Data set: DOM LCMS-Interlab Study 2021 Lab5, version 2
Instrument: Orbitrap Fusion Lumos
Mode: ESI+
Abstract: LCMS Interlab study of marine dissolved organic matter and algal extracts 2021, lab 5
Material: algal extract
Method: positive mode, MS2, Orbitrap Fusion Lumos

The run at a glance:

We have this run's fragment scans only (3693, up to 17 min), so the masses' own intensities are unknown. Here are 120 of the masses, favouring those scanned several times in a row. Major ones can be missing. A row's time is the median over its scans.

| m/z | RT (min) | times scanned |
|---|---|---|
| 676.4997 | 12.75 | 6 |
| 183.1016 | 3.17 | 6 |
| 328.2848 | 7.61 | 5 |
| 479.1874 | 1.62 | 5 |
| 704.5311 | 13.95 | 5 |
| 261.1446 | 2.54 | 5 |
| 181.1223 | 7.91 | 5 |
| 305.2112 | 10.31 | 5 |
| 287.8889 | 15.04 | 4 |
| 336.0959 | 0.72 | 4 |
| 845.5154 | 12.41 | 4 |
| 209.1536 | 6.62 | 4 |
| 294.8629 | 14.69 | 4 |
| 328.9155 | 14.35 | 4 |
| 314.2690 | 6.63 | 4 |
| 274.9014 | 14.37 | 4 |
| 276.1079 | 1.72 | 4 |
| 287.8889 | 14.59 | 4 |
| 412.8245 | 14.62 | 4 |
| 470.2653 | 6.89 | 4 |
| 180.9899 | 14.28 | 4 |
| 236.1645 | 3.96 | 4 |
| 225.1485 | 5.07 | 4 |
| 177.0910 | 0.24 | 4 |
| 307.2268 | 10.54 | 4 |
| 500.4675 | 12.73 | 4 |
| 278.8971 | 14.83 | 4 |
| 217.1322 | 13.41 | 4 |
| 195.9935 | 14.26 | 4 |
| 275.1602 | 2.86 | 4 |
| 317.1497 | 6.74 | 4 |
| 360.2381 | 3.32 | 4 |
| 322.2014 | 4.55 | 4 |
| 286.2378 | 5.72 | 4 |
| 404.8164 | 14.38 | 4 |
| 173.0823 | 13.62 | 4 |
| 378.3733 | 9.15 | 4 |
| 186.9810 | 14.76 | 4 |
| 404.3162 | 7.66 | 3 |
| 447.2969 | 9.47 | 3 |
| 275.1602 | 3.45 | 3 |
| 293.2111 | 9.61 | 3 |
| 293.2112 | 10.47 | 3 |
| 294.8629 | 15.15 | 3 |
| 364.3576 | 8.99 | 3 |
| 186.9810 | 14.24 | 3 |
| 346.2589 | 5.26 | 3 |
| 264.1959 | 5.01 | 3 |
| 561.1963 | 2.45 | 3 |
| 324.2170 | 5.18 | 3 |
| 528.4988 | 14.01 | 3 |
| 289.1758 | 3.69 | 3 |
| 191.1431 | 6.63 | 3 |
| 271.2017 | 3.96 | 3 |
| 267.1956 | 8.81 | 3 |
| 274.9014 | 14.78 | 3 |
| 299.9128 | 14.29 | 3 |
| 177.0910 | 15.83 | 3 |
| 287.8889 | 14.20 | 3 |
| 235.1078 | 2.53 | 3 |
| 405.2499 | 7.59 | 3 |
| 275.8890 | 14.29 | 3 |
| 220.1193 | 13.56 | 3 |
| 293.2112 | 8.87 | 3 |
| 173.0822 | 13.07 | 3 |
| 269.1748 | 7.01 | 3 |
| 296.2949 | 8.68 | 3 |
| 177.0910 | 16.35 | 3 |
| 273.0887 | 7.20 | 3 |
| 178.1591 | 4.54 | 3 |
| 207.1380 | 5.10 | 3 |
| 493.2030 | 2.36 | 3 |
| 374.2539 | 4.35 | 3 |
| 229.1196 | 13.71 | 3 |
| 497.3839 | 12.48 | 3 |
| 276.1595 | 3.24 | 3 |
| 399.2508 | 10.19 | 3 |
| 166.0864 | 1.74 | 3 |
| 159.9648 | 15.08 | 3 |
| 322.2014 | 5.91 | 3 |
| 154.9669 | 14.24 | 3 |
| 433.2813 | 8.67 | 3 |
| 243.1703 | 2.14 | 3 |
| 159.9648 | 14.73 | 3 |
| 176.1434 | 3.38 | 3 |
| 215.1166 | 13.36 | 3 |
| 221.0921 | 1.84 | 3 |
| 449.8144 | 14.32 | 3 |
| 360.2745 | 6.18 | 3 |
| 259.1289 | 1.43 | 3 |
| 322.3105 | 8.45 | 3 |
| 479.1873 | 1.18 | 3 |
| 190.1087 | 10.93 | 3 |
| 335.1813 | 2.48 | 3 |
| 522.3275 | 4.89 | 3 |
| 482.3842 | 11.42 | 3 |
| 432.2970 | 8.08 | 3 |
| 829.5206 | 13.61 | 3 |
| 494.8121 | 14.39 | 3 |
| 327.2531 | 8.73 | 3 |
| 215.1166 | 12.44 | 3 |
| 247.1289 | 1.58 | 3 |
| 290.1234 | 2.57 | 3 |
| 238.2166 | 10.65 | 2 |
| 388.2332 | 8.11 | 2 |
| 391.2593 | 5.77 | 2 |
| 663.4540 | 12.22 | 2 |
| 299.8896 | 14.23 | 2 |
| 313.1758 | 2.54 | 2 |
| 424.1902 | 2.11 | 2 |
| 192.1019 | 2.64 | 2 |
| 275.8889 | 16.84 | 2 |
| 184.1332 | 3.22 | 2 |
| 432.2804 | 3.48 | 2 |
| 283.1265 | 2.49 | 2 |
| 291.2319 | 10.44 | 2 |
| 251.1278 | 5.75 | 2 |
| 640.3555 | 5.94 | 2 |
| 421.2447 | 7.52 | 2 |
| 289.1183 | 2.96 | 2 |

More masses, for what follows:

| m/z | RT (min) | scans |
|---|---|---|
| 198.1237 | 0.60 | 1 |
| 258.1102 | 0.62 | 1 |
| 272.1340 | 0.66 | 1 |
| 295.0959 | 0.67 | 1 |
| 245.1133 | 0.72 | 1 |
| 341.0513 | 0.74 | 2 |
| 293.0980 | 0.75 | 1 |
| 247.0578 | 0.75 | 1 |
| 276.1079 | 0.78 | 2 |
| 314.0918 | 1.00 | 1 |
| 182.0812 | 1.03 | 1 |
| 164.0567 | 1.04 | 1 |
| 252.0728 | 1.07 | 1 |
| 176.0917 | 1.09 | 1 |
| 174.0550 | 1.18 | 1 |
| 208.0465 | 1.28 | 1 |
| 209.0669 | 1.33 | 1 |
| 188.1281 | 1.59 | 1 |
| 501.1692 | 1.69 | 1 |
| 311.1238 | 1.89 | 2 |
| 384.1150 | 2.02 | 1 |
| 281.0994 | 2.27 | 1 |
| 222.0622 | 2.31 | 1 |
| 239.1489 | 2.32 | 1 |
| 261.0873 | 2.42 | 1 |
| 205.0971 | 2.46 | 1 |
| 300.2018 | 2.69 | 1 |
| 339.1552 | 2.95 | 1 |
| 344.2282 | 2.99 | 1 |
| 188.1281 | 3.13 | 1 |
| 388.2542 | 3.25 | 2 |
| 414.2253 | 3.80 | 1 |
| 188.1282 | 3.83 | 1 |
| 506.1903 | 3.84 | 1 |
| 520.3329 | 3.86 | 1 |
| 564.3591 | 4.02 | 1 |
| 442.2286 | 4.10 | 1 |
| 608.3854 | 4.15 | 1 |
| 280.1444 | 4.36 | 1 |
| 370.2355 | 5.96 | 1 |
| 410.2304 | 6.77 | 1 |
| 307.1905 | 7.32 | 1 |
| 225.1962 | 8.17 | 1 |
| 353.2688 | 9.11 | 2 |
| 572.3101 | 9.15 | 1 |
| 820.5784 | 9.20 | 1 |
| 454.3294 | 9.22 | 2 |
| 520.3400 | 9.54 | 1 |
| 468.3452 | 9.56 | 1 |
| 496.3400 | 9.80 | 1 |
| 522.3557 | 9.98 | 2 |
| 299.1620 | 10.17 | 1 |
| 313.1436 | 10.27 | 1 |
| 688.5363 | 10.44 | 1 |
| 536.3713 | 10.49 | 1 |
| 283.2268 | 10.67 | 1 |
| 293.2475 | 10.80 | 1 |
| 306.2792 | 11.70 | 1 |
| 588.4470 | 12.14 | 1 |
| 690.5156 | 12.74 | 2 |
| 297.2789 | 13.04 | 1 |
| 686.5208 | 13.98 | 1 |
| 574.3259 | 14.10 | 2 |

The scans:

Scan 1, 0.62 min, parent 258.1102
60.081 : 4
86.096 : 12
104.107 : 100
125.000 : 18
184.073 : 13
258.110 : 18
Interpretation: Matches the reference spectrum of Glycero-3-phosphocholine. Formula C8H21NO6P, ion [M]+, structure C[N+](C)(C)CCOP(=O)(O)OCC(O)CO. Isomers are not excluded. Compound class: Lipids and lipid-like molecules > Glycerophospholipids.
Assigned peaks:
- m/z 258.110 C8H21NO6P+ (precursor)
- m/z 184.073 C5H15NO4P+ (C3H6O2 lost)
- m/z 125.000 C2H6O4P+
- m/z 104.107 C5H14NO+
- m/z 86.096 C5H12N+
- m/z 60.081 C3H10N+

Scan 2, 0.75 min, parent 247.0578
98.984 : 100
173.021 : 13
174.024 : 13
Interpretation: Likely glycero-3-phospho-(1'-glycerol), O=P(O)(OCC(O)CO)OCC(O)CO (C6H15O8P, [M+H]+). Estimated probability 0.71.
Chance of each structure for C6H15O8P [M+H]+:
- glycero-3-phospho-(1'-glycerol), O=P(O)(OCC(O)CO)OCC(O)CO (0.71)
- O=P(O)(OCC(O)CO)OC(CO)CO (0.04)
- something else (0.25)
Assigned peaks:
- m/z 173.021 C3H10O6P+ (C3H6O2 lost)
- m/z 98.984 H4O4P+

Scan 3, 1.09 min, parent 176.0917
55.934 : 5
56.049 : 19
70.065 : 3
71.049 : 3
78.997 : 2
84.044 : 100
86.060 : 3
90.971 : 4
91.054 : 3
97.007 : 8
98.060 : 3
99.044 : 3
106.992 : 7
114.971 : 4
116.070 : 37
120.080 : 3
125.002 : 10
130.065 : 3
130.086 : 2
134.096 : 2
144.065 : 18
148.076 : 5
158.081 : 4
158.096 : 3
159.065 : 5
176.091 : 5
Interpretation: [M+H]+ of C7H13NO4; best candidate, uncertain: dimethyl 2-aminopentanedioate, COC(=O)CCC(N)C(=O)OC. Estimated probability 0.65. Class: Carboxylic acids and derivatives.
Chance of each structure for C7H13NO4 [M+H]+:
- dimethyl 2-aminopentanedioate, COC(=O)CCC(N)C(=O)OC (0.65)
- something else (0.35)
Assigned peaks:
- m/z 176.091 C7H14NO4+ (precursor)
- m/z 159.065 C7H11O4+ (NH3 lost)
- m/z 144.065 C6H10NO3+ (CH4O lost)
- m/z 116.070 C5H10NO2+ (C2H4O2 lost)
- m/z 84.044 C4H6NO+ (C3H8O3 lost)
- m/z 56.049 C3H6N+

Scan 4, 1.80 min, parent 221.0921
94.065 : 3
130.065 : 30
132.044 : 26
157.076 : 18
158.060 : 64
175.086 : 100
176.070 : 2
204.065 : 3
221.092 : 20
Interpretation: [M+H]+ of C11H12N2O3; best candidate, uncertain: Oxindolylalanine, NC(CC1C(=O)Nc2ccccc21)C(=O)O. Estimated probability 0.64. Class: Indoles and derivatives.
Chance of each structure for C11H12N2O3 [M+H]+:
- Oxindolylalanine, NC(CC1C(=O)Nc2ccccc21)C(=O)O (0.64)
- O=C(O)C1CC2c3ccccc3NOC2N1 (0.04)
- 2-(3-amino-2-oxo-3,4-dihydro-1H-quinolin-4-yl)acetic acid, NC1C(=O)Nc2ccccc2C1CC(=O)O (0.04)
- O=C(O)C1CC2(O)c3ccccc3NC2N1 (0.03)
- something else (0.25)
Assigned peaks:
- m/z 221.092 C11H13N2O3+ (precursor)
- m/z 175.086 C10H11N2O+ (CH2O2 lost)
- m/z 158.060 C10H8NO+ (CH5NO2 lost)
- m/z 157.076 C10H9N2+ (CH2O2 + H2O lost)
- m/z 132.044 C8H6NO+ (C3H7NO2 lost)
- m/z 130.065 C9H8N+ (C2H5NO3 lost)

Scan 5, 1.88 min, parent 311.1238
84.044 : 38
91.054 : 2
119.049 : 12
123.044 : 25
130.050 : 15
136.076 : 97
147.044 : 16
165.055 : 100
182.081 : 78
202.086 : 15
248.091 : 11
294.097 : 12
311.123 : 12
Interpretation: [M+H]+, C14H18N2O6, NC(CCC(O)=NC(Cc1ccc(O)cc1)C(=O)O)C(=O)O, Glutamyltyrosine [level 2]. Compound class: Organic acids and derivatives > Carboxylic acids and derivatives.
Assigned peaks:
- m/z 311.123 C14H19N2O6+ (precursor)
- m/z 294.097 C14H16NO6+ (NH3 lost)
- m/z 248.091 C13H14NO4+ (CH5NO2 lost)
- m/z 202.086 C12H12NO2+
- m/z 182.081 C9H12NO3+
- m/z 165.055 C9H9O3+
- m/z 147.044 C9H7O2+
- m/z 136.076 C8H10NO+ tyrosine immonium
- m/z 130.050 C5H8NO3+
- m/z 123.044 C7H7O2+
- m/z 119.049 C8H7O+
- m/z 84.044 C4H6NO+

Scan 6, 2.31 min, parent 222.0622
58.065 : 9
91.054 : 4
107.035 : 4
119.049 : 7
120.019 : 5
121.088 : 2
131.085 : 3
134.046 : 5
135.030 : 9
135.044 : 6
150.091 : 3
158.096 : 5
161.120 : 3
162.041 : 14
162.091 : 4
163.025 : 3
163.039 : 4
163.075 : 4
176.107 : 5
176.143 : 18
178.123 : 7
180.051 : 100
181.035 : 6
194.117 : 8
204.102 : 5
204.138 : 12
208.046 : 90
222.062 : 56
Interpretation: Tentatively COC(=O)c1cnc2nc(N)[nH]c(=O)c2n1 or a related isomer (C8H7N5O3, [M+H]+). Estimated probability 0.50. Class: Pteridines and derivatives.
Chance of each structure for C8H7N5O3 [M+H]+:
- COC(=O)c1cnc2nc(N)[nH]c(=O)c2n1 (0.33)
- something else (0.67)
Assigned peaks:
- m/z 222.062 C8H8N5O3+ (precursor)
- m/z 208.046 C7H6N5O3+ (CH2 lost)
- m/z 181.035 C6H5N4O3+ (C2H3N lost)
- m/z 180.051 C6H6N5O2+ (C2H2O lost)
- m/z 162.041 C6H4N5O+ (C2H4O2 lost)
- m/z 135.030 C5H3N4O+ (C3H5NO2 lost)
- m/z 134.046 C5H4N5+ (C3H4O3 lost)
- m/z 107.035 C4H3N4+

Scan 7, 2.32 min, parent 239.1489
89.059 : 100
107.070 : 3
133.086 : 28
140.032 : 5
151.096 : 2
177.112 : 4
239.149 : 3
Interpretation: Likely pentaethylene glycol, OCCOCCOCCOCCOCCO (C10H22O6, [M+H]+). Estimated probability 0.84. Class: Organooxygen compounds.
Chance of each structure for C10H22O6 [M+H]+:
- pentaethylene glycol, OCCOCCOCCOCCOCCO (0.84)
- something else (0.16)
Assigned peaks:
- m/z 239.149 C10H23O6+ (precursor)
- m/z 133.086 C6H13O3+
- m/z 89.059 C4H9O2+

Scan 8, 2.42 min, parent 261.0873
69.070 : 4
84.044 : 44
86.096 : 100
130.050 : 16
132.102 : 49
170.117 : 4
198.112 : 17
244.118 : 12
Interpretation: Likely 4-(2-Hydroxyethyl)-1-piperazineethanesulfonic acid, O=S(=O)(O)CCN1CCN(CCO)CC1 (C8H18N2O4S, [M+Na]+). Estimated probability 0.73.
Chance of each structure for C8H18N2O4S [M+Na]+:
- 4-(2-Hydroxyethyl)-1-piperazineethanesulfonic acid, O=S(=O)(O)CCN1CCN(CCO)CC1 (0.73)
- something else (0.27)
Assigned peaks:
- m/z 132.102 C6H14NO2+
- m/z 130.050 C5H8NO3+
- m/z 86.096 C5H12N+
- m/z 84.044 C4H6NO+
- m/z 69.070 C5H9+

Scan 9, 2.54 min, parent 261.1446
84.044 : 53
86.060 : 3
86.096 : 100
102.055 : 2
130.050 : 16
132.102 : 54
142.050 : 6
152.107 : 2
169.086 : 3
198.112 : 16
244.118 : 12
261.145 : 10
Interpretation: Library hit: gamma-Glutamylleucine; C11H20N2O5; [M+H]+; CC(C)CC(NC(=O)CCC(N)C(=O)O)C(=O)O. A positional isomer or stereoisomer could give the same spectrum. Compound class: Carboxylic acids and derivatives.
Assigned peaks:
- m/z 261.145 C11H21N2O5+ (precursor)
- m/z 244.118 C11H18NO5+ (NH3 lost)
- m/z 198.112 C10H16NO3+ (CH5NO2 lost)
- m/z 169.086 C9H13O3+ (C2H8N2O2 lost)
- m/z 152.107 C9H14NO+
- m/z 142.050 C6H8NO3+
- m/z 132.102 C6H14NO2+
- m/z 130.050 C5H8NO3+
- m/z 102.055 C4H8NO2+
- m/z 86.096 C5H12N+
- m/z 86.060 C4H8NO+
- m/z 84.044 C4H6NO+

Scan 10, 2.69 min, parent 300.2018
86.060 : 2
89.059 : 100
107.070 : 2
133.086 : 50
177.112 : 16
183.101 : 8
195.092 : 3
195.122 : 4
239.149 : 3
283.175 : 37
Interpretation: [M+NH4]+ of C12H26O7: Hexaethylene glycol, OCCOCCOCCOCCOCCOCCO. Estimated probability 0.94. Class: Organooxygen compounds.
Chance of each structure for C12H26O7 [M+NH4]+:
- Hexaethylene glycol, OCCOCCOCCOCCOCCOCCO (0.94)
- something else (0.06)
Assigned peaks:
- m/z 283.175 C12H27O7+ (NH3 lost)
- m/z 183.101 C10H15O3+
- m/z 133.086 C6H13O3+
- m/z 89.059 C4H9O2+

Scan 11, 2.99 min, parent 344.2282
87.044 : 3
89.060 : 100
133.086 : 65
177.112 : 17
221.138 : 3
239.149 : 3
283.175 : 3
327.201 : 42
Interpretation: [M+NH4]+ of C14H30O8: heptaethylene glycol, OCCOCCOCCOCCOCCOCCOCCO. Estimated probability 0.96. Class: Organooxygen compounds.
Chance of each structure for C14H30O8 [M+NH4]+:
- heptaethylene glycol, OCCOCCOCCOCCOCCOCCOCCO (0.96)
- something else (0.04)
Assigned peaks:
- m/z 327.201 C14H31O8+ (NH3 lost)
- m/z 177.112 C8H17O4+
- m/z 133.086 C6H13O3+
- m/z 89.060 C4H9O2+

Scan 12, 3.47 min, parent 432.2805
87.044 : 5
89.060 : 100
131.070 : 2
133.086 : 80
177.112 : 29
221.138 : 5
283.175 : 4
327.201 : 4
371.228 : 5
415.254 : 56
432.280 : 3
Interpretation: Likely Nonaethylene glycol, OCCOCCOCCOCCOCCOCCOCCOCCOCCO (C18H38O10, [M+NH4]+). Estimated probability 0.88. Class: Organooxygen compounds.
Chance of each structure for C18H38O10 [M+NH4]+:
- Nonaethylene glycol, OCCOCCOCCOCCOCCOCCOCCOCCOCCO (0.88)
- something else (0.12)
Assigned peaks:
- m/z 432.280 C18H42NO10+ (precursor)
- m/z 415.254 C18H39O10+ (NH3 lost)
- m/z 371.228 C16H35O9+ (C2H7NO lost)
- m/z 221.138 C10H21O5+
- m/z 177.112 C8H17O4+
- m/z 133.086 C6H13O3+
- m/z 89.060 C4H9O2+
- m/z 87.044 C4H7O2+

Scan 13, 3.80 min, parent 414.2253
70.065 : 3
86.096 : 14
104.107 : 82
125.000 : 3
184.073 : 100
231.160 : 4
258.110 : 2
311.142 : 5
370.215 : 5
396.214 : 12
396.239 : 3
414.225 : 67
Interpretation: Tentatively the lipid LPC 9:0;O (C17H36NO8P, [M+H]+). Estimated probability 0.84.
Assigned peaks:
- m/z 414.225 C17H37NO8P+ (precursor)
- m/z 396.214 C17H35NO7P+ (H2O lost)
- m/z 184.073 C5H15NO4P+
- m/z 104.107 C5H14NO+
- m/z 86.096 C5H12N+

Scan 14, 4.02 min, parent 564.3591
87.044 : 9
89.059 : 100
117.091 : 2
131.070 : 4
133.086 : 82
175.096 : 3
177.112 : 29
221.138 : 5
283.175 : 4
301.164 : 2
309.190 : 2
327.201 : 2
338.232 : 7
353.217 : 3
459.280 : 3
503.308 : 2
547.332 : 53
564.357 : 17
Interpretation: [M+NH4]+ of C24H50O13. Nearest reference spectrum dodecaethylene glycol, OCCOCCOCCOCCOCCOCCOCCOCCOCCOCCOCCOCCO; the fit is partial, so an isomer is as likely. (Organooxygen compounds).
Assigned peaks:
- m/z 564.357 C24H54NO13+ (precursor)
- m/z 547.332 C24H51O13+ (NH3 lost)
- m/z 309.190 C14H29O7+
- m/z 221.138 C10H21O5+
- m/z 177.112 C8H17O4+
- m/z 175.096 C8H15O4+
- m/z 133.086 C6H13O3+
- m/z 131.070 C6H11O3+
- m/z 117.091 C6H13O2+
- m/z 89.059 C4H9O2+
- m/z 87.044 C4H7O2+

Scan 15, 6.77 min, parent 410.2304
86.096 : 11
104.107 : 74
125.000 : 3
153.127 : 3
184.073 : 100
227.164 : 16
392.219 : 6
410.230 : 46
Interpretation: lysophosphatidylcholine; LPC 10:1; C18H36NO7P; [M+H]+. The chain is known only by its carbons and double bonds.
Assigned peaks:
- m/z 410.230 C18H37NO7P+ (precursor)
- m/z 392.219 C18H35NO6P+ (H2O lost)
- m/z 227.164 C13H23O3+
- m/z 184.073 C5H15NO4P+
- m/z 104.107 C5H14NO+
- m/z 86.096 C5H12N+

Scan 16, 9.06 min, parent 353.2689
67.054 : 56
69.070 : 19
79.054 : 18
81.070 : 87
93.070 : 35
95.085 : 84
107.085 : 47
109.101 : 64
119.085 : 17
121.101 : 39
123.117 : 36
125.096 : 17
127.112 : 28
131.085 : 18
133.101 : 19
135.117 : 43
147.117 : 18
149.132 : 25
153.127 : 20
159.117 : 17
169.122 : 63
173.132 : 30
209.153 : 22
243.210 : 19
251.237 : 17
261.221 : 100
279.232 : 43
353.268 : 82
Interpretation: Lipid MG 18:3 (C21H36O4, [M+H]+); chains and positions are not fixed. Estimated probability 0.90.
Assigned peaks:
- m/z 353.268 C21H37O4+ (precursor)
- m/z 279.232 C18H31O2+ (C3H6O2 lost)
- m/z 261.221 C18H29O+ (C3H8O3 lost)
- m/z 251.237 C17H31O+
- m/z 243.210 C18H27+
- m/z 209.153 C13H21O2+
- m/z 173.132 C13H17+
- m/z 169.122 C10H17O2+
- m/z 159.117 C12H15+
- m/z 153.127 C10H17O+
- m/z 149.132 C11H17+
- m/z 147.117 C11H15+
- m/z 135.117 C10H15+
- m/z 133.101 C10H13+
- m/z 131.085 C10H11+
- m/z 127.112 C8H15O+
- m/z 125.096 C8H13O+
- m/z 123.117 C9H15+
- m/z 121.101 C9H13+
- m/z 119.085 C9H11+
- m/z 109.101 C8H13+
- m/z 107.085 C8H11+
- m/z 95.085 C7H11+
- m/z 93.070 C7H9+
- m/z 81.070 C6H9+
- m/z 79.054 C6H7+
- m/z 69.070 C5H9+
- m/z 67.054 C5H7+

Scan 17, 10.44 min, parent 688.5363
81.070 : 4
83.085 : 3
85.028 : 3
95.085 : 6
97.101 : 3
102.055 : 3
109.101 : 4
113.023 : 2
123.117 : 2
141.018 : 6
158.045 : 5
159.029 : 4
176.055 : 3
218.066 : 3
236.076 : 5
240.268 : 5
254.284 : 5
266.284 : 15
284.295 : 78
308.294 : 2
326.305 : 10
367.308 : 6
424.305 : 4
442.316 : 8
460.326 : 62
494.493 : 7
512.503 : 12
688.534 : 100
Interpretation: Likely alpha-glucuronyl ceramide, CCCCCCCCCCCCCCCC(O)C(COC1OC(C(=O)O)C(O)C(O)C1O)NC(=O)CCCCCCCCCCCCC or a close isomer (C38H73NO9, [M+H]+). Estimated probability 0.70.
Assigned peaks:
- m/z 688.534 C38H74NO9+ (precursor)
- m/z 512.503 C32H66NO3+
- m/z 494.493 C32H64NO2+
- m/z 460.326 C24H46NO7+
- m/z 442.316 C24H44NO6+
- m/z 326.305 C20H40NO2+
- m/z 284.295 C18H38NO+
- m/z 266.284 C18H36N+
- m/z 254.284 C17H36N+
- m/z 240.268 C16H34N+
- m/z 236.076 C8H14NO7+
- m/z 159.029 C6H7O5+
- m/z 158.045 C6H8NO4+
- m/z 141.018 C6H5O4+
- m/z 109.101 C8H13+
- m/z 97.101 C7H13+
- m/z 95.085 C7H11+
- m/z 81.070 C6H9+

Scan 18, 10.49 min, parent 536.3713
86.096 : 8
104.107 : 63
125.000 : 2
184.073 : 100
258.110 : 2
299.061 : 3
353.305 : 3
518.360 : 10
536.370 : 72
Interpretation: Lipid: LPC 19:1 (C27H54NO7P, [M+H]+). Double-bond position and branching are not determined.
Assigned peaks:
- m/z 536.370 C27H55NO7P+ (precursor)
- m/z 518.360 C27H53NO6P+ (H2O lost)
- m/z 184.073 C5H15NO4P+
- m/z 104.107 C5H14NO+
- m/z 86.096 C5H12N+

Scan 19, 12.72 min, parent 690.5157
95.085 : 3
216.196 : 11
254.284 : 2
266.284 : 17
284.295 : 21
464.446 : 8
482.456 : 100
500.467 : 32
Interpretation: Probably HexCer 31:1;O4, C37H71NO10, as [M+H]+. Estimated probability 0.80.
Assigned peaks:
- m/z 500.467 C30H62NO4+
- m/z 482.456 C30H60NO3+
- m/z 464.446 C30H58NO2+
- m/z 284.295 C18H38NO+
- m/z 266.284 C18H36N+
- m/z 216.196 C12H26NO2+

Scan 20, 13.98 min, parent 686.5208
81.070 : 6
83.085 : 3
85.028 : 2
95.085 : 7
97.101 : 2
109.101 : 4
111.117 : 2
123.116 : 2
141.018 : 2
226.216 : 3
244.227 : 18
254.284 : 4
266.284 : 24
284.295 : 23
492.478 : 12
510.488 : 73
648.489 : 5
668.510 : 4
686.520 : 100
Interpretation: Tentatively Alpha-Galactouronosylceramide II, CCCCCCCCCCCCCCCC(O)C(COC1OC(C(=O)O)C(O)C(O)C1O)NC(=O)C(O)CCCCCCCCCCCC or a related isomer (C38H73NO10, [M+H-H2O]+). Estimated probability 0.59. Class: Sphingolipids.
Assigned peaks:
- m/z 686.520 C38H72NO9+ (precursor)
- m/z 668.510 C38H70NO8+ (H2O lost)
- m/z 510.488 C32H64NO3+
- m/z 492.478 C32H62NO2+
- m/z 284.295 C18H38NO+
- m/z 266.284 C18H36N+
- m/z 254.284 C17H36N+
- m/z 244.227 C14H30NO2+
- m/z 226.216 C14H28NO+
- m/z 109.101 C8H13+
- m/z 95.085 C7H11+
- m/z 83.085 C6H11+
- m/z 81.070 C6H9+

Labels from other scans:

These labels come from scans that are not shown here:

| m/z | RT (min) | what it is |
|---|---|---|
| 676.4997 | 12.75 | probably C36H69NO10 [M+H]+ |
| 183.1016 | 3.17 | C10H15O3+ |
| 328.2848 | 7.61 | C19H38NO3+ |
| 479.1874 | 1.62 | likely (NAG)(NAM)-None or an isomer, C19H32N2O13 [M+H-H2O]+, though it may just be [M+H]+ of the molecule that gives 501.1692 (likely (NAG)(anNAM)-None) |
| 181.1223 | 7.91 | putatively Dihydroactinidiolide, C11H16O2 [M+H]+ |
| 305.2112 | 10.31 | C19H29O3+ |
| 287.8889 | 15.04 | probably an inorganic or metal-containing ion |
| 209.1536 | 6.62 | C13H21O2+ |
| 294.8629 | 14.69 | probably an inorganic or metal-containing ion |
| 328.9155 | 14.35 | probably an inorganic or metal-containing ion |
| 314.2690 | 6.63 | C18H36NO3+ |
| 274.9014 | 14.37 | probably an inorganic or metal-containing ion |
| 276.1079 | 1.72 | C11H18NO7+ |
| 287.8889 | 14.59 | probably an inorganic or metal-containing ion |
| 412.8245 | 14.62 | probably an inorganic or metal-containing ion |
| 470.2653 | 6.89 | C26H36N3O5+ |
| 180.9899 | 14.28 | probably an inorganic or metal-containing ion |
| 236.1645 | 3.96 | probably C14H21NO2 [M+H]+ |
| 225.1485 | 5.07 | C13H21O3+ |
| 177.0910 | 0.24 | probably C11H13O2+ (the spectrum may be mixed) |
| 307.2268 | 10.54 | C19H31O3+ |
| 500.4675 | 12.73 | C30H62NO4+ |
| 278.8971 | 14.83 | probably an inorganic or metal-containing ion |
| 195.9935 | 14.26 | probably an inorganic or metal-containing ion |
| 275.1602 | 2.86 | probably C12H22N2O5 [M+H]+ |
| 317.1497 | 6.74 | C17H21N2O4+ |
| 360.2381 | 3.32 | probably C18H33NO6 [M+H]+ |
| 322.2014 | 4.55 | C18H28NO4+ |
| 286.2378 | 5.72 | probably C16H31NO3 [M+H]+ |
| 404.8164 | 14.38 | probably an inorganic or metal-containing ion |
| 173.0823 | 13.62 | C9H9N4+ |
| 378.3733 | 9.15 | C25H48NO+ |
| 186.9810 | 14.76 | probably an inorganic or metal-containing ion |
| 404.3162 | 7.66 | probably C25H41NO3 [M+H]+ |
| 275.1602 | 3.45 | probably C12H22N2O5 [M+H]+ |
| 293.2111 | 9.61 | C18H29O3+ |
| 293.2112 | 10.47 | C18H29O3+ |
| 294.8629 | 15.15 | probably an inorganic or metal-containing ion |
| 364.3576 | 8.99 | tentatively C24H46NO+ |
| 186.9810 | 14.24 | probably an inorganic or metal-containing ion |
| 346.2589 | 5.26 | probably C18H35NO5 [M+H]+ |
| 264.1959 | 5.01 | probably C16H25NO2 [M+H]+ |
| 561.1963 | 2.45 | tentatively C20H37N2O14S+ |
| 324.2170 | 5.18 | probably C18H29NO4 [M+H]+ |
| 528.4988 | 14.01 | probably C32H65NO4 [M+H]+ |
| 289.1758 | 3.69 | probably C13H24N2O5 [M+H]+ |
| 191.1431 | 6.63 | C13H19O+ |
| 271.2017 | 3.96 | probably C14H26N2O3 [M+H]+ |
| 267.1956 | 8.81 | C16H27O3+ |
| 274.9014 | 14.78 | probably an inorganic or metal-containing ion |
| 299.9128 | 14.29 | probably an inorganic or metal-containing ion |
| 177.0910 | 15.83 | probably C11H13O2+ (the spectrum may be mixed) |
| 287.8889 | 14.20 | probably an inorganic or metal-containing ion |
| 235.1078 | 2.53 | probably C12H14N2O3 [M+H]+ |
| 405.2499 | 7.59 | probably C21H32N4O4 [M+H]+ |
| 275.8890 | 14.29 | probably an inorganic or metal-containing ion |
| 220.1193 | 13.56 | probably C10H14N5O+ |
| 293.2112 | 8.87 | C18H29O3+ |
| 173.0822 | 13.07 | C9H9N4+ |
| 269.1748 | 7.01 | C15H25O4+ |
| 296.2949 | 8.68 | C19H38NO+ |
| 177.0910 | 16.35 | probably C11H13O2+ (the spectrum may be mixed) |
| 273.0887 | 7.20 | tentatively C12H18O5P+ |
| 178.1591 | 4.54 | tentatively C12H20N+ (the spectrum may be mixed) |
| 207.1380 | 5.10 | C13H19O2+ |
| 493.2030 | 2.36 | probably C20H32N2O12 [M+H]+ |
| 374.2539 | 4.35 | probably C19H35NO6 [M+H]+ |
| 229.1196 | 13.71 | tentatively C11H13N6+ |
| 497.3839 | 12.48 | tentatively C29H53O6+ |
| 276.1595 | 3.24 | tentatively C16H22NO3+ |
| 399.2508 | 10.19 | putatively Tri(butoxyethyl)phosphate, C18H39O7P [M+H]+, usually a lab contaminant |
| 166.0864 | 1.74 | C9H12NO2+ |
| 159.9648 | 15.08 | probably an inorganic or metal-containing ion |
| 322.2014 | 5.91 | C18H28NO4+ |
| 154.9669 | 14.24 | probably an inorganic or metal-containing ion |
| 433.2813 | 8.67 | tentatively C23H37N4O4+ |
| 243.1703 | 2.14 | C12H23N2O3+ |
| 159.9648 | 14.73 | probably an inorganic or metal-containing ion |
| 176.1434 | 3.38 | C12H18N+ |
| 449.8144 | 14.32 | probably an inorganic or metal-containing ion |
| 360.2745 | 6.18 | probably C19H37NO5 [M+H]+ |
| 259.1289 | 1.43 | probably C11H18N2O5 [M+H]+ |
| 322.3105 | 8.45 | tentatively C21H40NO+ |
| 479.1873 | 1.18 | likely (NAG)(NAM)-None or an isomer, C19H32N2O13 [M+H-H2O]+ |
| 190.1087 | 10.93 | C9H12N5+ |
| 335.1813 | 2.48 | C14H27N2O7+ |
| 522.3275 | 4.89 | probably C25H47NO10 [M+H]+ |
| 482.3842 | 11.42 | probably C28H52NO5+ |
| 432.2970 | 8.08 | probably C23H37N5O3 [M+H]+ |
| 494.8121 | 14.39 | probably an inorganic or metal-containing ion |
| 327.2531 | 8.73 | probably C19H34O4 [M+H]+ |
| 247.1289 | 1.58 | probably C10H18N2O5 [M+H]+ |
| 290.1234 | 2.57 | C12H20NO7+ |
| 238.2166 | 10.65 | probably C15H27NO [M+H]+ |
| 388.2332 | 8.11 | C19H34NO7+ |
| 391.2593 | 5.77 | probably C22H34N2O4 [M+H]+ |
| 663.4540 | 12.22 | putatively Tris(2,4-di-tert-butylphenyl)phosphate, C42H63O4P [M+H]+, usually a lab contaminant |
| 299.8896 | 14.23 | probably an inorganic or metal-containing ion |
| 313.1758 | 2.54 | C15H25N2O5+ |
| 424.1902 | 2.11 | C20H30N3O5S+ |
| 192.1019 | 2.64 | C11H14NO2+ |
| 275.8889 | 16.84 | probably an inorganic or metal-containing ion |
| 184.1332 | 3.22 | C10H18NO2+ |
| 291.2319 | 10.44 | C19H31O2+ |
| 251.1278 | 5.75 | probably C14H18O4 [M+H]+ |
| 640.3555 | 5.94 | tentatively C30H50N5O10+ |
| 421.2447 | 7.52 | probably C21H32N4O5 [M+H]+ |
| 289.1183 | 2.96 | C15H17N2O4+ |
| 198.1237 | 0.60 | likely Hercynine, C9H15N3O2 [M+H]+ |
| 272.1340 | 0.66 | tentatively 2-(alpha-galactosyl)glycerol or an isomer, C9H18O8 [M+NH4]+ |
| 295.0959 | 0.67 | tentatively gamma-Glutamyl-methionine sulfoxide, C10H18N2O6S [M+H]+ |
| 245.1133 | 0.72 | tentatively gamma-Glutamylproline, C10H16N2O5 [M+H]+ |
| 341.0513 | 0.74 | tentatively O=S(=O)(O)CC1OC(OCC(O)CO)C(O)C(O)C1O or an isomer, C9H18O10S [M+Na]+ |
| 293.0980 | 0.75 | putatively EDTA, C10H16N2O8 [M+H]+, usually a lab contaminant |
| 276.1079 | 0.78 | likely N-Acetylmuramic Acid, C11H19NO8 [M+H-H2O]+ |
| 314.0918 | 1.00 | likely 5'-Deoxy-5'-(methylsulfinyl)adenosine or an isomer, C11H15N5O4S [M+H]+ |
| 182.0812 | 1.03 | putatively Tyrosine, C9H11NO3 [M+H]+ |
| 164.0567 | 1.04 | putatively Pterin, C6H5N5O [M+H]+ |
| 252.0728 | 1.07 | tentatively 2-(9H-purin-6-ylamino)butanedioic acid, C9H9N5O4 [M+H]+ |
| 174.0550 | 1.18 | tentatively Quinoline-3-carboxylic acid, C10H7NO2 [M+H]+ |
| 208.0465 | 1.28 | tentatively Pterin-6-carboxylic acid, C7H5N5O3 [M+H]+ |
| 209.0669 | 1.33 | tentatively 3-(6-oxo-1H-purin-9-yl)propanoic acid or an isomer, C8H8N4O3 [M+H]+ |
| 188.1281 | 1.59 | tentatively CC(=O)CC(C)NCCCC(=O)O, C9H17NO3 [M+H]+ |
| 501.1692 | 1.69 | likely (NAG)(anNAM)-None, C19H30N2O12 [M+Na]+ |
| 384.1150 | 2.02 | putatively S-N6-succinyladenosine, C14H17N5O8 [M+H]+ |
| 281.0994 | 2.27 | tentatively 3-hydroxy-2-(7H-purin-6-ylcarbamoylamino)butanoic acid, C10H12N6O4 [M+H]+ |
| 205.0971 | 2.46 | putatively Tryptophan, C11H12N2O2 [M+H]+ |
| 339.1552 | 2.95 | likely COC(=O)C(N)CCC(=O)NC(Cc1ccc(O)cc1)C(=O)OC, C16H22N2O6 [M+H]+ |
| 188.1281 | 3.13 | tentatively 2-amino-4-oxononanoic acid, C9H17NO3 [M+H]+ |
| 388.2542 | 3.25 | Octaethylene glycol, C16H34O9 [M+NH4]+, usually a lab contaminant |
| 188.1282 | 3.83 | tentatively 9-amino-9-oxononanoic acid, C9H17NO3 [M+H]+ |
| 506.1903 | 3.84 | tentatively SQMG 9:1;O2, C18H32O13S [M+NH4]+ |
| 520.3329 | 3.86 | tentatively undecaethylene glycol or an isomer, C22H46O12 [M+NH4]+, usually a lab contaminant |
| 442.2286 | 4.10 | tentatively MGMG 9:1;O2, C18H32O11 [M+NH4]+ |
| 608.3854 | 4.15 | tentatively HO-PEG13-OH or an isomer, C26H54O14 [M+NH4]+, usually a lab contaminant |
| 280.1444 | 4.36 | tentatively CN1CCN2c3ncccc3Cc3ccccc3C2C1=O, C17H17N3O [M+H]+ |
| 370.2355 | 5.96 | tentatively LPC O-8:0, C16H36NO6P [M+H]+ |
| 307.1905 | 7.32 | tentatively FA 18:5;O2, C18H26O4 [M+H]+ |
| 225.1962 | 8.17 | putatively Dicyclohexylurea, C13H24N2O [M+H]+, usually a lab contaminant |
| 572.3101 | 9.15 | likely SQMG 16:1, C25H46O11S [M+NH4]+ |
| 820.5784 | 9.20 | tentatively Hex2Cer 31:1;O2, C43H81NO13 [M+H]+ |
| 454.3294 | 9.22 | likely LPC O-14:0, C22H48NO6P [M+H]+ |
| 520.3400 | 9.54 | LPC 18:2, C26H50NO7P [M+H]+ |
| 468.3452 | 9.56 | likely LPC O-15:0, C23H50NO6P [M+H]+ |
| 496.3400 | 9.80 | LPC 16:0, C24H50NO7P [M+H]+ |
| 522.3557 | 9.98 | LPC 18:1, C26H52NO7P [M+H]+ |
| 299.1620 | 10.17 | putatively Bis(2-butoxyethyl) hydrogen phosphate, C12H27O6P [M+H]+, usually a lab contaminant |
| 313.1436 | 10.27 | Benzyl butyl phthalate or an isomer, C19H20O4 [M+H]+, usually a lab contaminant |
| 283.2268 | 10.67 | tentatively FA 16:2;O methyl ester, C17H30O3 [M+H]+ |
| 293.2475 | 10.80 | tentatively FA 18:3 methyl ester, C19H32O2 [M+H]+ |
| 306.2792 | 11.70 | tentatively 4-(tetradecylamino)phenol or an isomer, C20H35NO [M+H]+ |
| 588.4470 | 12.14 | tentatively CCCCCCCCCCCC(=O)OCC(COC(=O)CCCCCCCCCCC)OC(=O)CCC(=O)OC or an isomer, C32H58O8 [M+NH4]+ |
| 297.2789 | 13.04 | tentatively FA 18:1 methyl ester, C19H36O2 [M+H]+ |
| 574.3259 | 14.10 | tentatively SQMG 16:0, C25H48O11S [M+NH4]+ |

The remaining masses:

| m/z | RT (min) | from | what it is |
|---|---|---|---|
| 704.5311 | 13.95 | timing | probably [M+H]+ of the molecule that gives 686.5208 (tentatively Alpha-Galactouronosylceramide II or an isomer) |
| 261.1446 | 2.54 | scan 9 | putatively gamma-Glutamylleucine or an isomer, C11H20N2O5 [M+H]+ |
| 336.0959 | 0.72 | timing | probably [M+NH4]+ of the molecule that gives 341.0513 (tentatively O=S(=O)(O)CC1OC(OCC(O)CO)C(O)C(O)C1O or an isomer) |
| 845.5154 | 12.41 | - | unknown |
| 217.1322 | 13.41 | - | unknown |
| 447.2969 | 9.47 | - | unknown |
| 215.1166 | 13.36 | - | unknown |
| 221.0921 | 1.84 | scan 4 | tentatively Oxindolylalanine, C11H12N2O3 [M+H]+ |
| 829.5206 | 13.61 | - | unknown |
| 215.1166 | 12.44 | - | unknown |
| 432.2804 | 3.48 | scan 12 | likely Nonaethylene glycol, C18H38O10 [M+NH4]+, usually a lab contaminant |
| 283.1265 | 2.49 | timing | probably [M+Na]+ of the molecule that gives 261.1446 (putatively gamma-Glutamylleucine or an isomer) |
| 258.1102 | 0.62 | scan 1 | putatively Glycero-3-phosphocholine, C8H21NO6P [M]+ |
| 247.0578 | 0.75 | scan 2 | likely glycero-3-phospho-(1'-glycerol), C6H15O8P [M+H]+ |
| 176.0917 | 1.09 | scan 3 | tentatively dimethyl 2-aminopentanedioate, C7H13NO4 [M+H]+ |
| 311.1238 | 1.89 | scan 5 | putatively Glutamyltyrosine, C14H18N2O6 [M+H]+ |
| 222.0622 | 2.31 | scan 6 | tentatively COC(=O)c1cnc2nc(N)[nH]c(=O)c2n1 or an isomer, C8H7N5O3 [M+H]+ |
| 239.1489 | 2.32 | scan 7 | likely pentaethylene glycol, C10H22O6 [M+H]+, usually a lab contaminant |
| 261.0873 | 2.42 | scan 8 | likely 4-(2-Hydroxyethyl)-1-piperazineethanesulfonic acid, C8H18N2O4S [M+Na]+, usually a lab contaminant |
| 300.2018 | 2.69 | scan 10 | Hexaethylene glycol, C12H26O7 [M+NH4]+, usually a lab contaminant |
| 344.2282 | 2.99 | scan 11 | heptaethylene glycol, C14H30O8 [M+NH4]+, usually a lab contaminant |
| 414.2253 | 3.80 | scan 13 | tentatively LPC 9:0;O, C17H36NO8P [M+H]+ |
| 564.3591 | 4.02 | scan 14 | tentatively dodecaethylene glycol or an isomer, C24H50O13 [M+NH4]+, usually a lab contaminant |
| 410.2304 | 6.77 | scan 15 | LPC 10:1, C18H36NO7P [M+H]+ |
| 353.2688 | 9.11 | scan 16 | MG 18:3, C21H36O4 [M+H]+ |
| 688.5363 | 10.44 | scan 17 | likely alpha-glucuronyl ceramide or an isomer, C38H73NO9 [M+H]+ |
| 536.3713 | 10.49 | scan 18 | LPC 19:1, C27H54NO7P [M+H]+ |
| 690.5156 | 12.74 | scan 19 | likely HexCer 31:1;O4, C37H71NO10 [M+H]+ |
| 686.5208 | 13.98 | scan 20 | tentatively Alpha-Galactouronosylceramide II or an isomer, C38H73NO10 [M+H-H2O]+ |

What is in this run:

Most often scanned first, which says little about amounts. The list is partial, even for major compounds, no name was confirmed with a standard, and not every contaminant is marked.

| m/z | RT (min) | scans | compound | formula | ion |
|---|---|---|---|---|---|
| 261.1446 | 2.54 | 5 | putatively gamma-Glutamylleucine or an isomer | C11H20N2O5 | [M+H]+ |
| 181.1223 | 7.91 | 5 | putatively Dihydroactinidiolide | C11H16O2 | [M+H]+ |
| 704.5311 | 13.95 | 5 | tentatively Alpha-Galactouronosylceramide II or an isomer | C38H73NO10 | probably [M+H]+ |
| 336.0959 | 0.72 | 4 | tentatively O=S(=O)(O)CC1OC(OCC(O)CO)C(O)C(O)C1O or an isomer | C9H18O10S | probably [M+NH4]+ |
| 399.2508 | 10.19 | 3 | putatively Tri(butoxyethyl)phosphate, usually a lab contaminant | C18H39O7P | [M+H]+ |
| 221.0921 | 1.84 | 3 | tentatively Oxindolylalanine | C11H12N2O3 | [M+H]+ |
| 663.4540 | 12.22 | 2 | putatively Tris(2,4-di-tert-butylphenyl)phosphate, usually a lab contaminant | C42H63O4P | [M+H]+ |
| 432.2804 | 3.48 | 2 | likely Nonaethylene glycol, usually a lab contaminant | C18H38O10 | [M+NH4]+ |
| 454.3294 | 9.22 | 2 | likely LPC O-14:0 | C22H48NO6P | [M+H]+ |
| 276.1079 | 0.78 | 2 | likely N-Acetylmuramic Acid | C11H19NO8 | [M+H-H2O]+ |
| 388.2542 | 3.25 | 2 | Octaethylene glycol, usually a lab contaminant | C16H34O9 | [M+NH4]+ |
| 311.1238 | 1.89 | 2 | putatively Glutamyltyrosine | C14H18N2O6 | [M+H]+ |
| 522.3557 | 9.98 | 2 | LPC 18:1 | C26H52NO7P | [M+H]+ |
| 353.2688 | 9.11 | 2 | MG 18:3 | C21H36O4 | [M+H]+ |
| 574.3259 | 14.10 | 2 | tentatively SQMG 16:0 | C25H48O11S | [M+NH4]+ |
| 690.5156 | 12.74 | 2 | likely HexCer 31:1;O4 | C37H71NO10 | [M+H]+ |
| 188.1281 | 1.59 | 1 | tentatively CC(=O)CC(C)NCCCC(=O)O | C9H17NO3 | [M+H]+ |
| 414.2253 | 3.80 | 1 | tentatively LPC 9:0;O | C17H36NO8P | [M+H]+ |
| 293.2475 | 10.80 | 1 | tentatively FA 18:3 methyl ester | C19H32O2 | [M+H]+ |
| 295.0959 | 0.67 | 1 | tentatively gamma-Glutamyl-methionine sulfoxide | C10H18N2O6S | [M+H]+ |
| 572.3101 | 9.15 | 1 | likely SQMG 16:1 | C25H46O11S | [M+NH4]+ |
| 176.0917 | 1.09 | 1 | tentatively dimethyl 2-aminopentanedioate | C7H13NO4 | [M+H]+ |
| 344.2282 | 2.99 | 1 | heptaethylene glycol, usually a lab contaminant | C14H30O8 | [M+NH4]+ |
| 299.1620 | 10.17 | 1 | putatively Bis(2-butoxyethyl) hydrogen phosphate, usually a lab contaminant | C12H27O6P | [M+H]+ |
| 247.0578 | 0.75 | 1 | likely glycero-3-phospho-(1'-glycerol) | C6H15O8P | [M+H]+ |
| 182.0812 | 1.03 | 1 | putatively Tyrosine | C9H11NO3 | [M+H]+ |
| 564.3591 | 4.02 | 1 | tentatively dodecaethylene glycol or an isomer, usually a lab contaminant | C24H50O13 | [M+NH4]+ |
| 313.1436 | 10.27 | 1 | Benzyl butyl phthalate or an isomer, usually a lab contaminant | C19H20O4 | [M+H]+ |
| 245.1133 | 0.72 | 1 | tentatively gamma-Glutamylproline | C10H16N2O5 | [M+H]+ |
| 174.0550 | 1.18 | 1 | tentatively Quinoline-3-carboxylic acid | C10H7NO2 | [M+H]+ |
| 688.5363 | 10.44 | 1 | likely alpha-glucuronyl ceramide or an isomer | C38H73NO9 | [M+H]+ |
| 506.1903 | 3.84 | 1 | tentatively SQMG 9:1;O2 | C18H32O13S | [M+NH4]+ |
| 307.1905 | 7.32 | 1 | tentatively FA 18:5;O2 | C18H26O4 | [M+H]+ |
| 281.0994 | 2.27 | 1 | tentatively 3-hydroxy-2-(7H-purin-6-ylcarbamoylamino)butanoic acid | C10H12N6O4 | [M+H]+ |
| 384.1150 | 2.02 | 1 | putatively S-N6-succinyladenosine | C14H17N5O8 | [M+H]+ |
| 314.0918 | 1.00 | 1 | likely 5'-Deoxy-5'-(methylsulfinyl)adenosine or an isomer | C11H15N5O4S | [M+H]+ |
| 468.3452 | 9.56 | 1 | likely LPC O-15:0 | C23H50NO6P | [M+H]+ |
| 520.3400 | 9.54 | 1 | LPC 18:2 | C26H50NO7P | [M+H]+ |
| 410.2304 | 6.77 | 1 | LPC 10:1 | C18H36NO7P | [M+H]+ |
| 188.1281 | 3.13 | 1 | tentatively 2-amino-4-oxononanoic acid | C9H17NO3 | [M+H]+ |
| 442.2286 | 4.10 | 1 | tentatively MGMG 9:1;O2 | C18H32O11 | [M+NH4]+ |
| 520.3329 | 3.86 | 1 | tentatively undecaethylene glycol or an isomer, usually a lab contaminant | C22H46O12 | [M+NH4]+ |
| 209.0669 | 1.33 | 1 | tentatively 3-(6-oxo-1H-purin-9-yl)propanoic acid or an isomer | C8H8N4O3 | [M+H]+ |
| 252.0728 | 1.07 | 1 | tentatively 2-(9H-purin-6-ylamino)butanedioic acid | C9H9N5O4 | [M+H]+ |
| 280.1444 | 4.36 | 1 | tentatively CN1CCN2c3ncccc3Cc3ccccc3C2C1=O | C17H17N3O | [M+H]+ |
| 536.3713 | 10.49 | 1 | LPC 19:1 | C27H54NO7P | [M+H]+ |
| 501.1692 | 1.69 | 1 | likely (NAG)(anNAM)-None | C19H30N2O12 | [M+Na]+ |
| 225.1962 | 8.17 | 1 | putatively Dicyclohexylurea, usually a lab contaminant | C13H24N2O | [M+H]+ |
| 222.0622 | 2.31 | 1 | tentatively COC(=O)c1cnc2nc(N)[nH]c(=O)c2n1 or an isomer | C8H7N5O3 | [M+H]+ |
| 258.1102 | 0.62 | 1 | putatively Glycero-3-phosphocholine | C8H21NO6P | [M]+ |
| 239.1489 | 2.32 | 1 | likely pentaethylene glycol, usually a lab contaminant | C10H22O6 | [M+H]+ |
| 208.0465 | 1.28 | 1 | tentatively Pterin-6-carboxylic acid | C7H5N5O3 | [M+H]+ |
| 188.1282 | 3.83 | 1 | tentatively 9-amino-9-oxononanoic acid | C9H17NO3 | [M+H]+ |
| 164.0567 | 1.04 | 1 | putatively Pterin | C6H5N5O | [M+H]+ |
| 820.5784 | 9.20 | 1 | tentatively Hex2Cer 31:1;O2 | C43H81NO13 | [M+H]+ |
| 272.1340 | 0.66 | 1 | tentatively 2-(alpha-galactosyl)glycerol or an isomer | C9H18O8 | [M+NH4]+ |
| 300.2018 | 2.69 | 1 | Hexaethylene glycol, usually a lab contaminant | C12H26O7 | [M+NH4]+ |
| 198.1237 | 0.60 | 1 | likely Hercynine | C9H15N3O2 | [M+H]+ |
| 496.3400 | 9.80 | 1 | LPC 16:0 | C24H50NO7P | [M+H]+ |
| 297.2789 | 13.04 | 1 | tentatively FA 18:1 methyl ester | C19H36O2 | [M+H]+ |
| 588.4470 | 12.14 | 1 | tentatively CCCCCCCCCCCC(=O)OCC(COC(=O)CCCCCCCCCCC)OC(=O)CCC(=O)OC or an isomer | C32H58O8 | [M+NH4]+ |
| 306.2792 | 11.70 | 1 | tentatively 4-(tetradecylamino)phenol or an isomer | C20H35NO | [M+H]+ |
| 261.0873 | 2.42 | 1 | likely 4-(2-Hydroxyethyl)-1-piperazineethanesulfonic acid, usually a lab contaminant | C8H18N2O4S | [M+Na]+ |
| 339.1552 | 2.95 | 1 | likely COC(=O)C(N)CCC(=O)NC(Cc1ccc(O)cc1)C(=O)OC | C16H22N2O6 | [M+H]+ |
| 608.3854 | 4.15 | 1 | tentatively HO-PEG13-OH or an isomer, usually a lab contaminant | C26H54O14 | [M+NH4]+ |
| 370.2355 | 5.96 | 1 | tentatively LPC O-8:0 | C16H36NO6P | [M+H]+ |
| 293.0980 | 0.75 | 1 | putatively EDTA, usually a lab contaminant | C10H16N2O8 | [M+H]+ |
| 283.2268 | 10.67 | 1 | tentatively FA 16:2;O methyl ester | C17H30O3 | [M+H]+ |
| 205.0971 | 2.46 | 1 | putatively Tryptophan | C11H12N2O2 | [M+H]+ |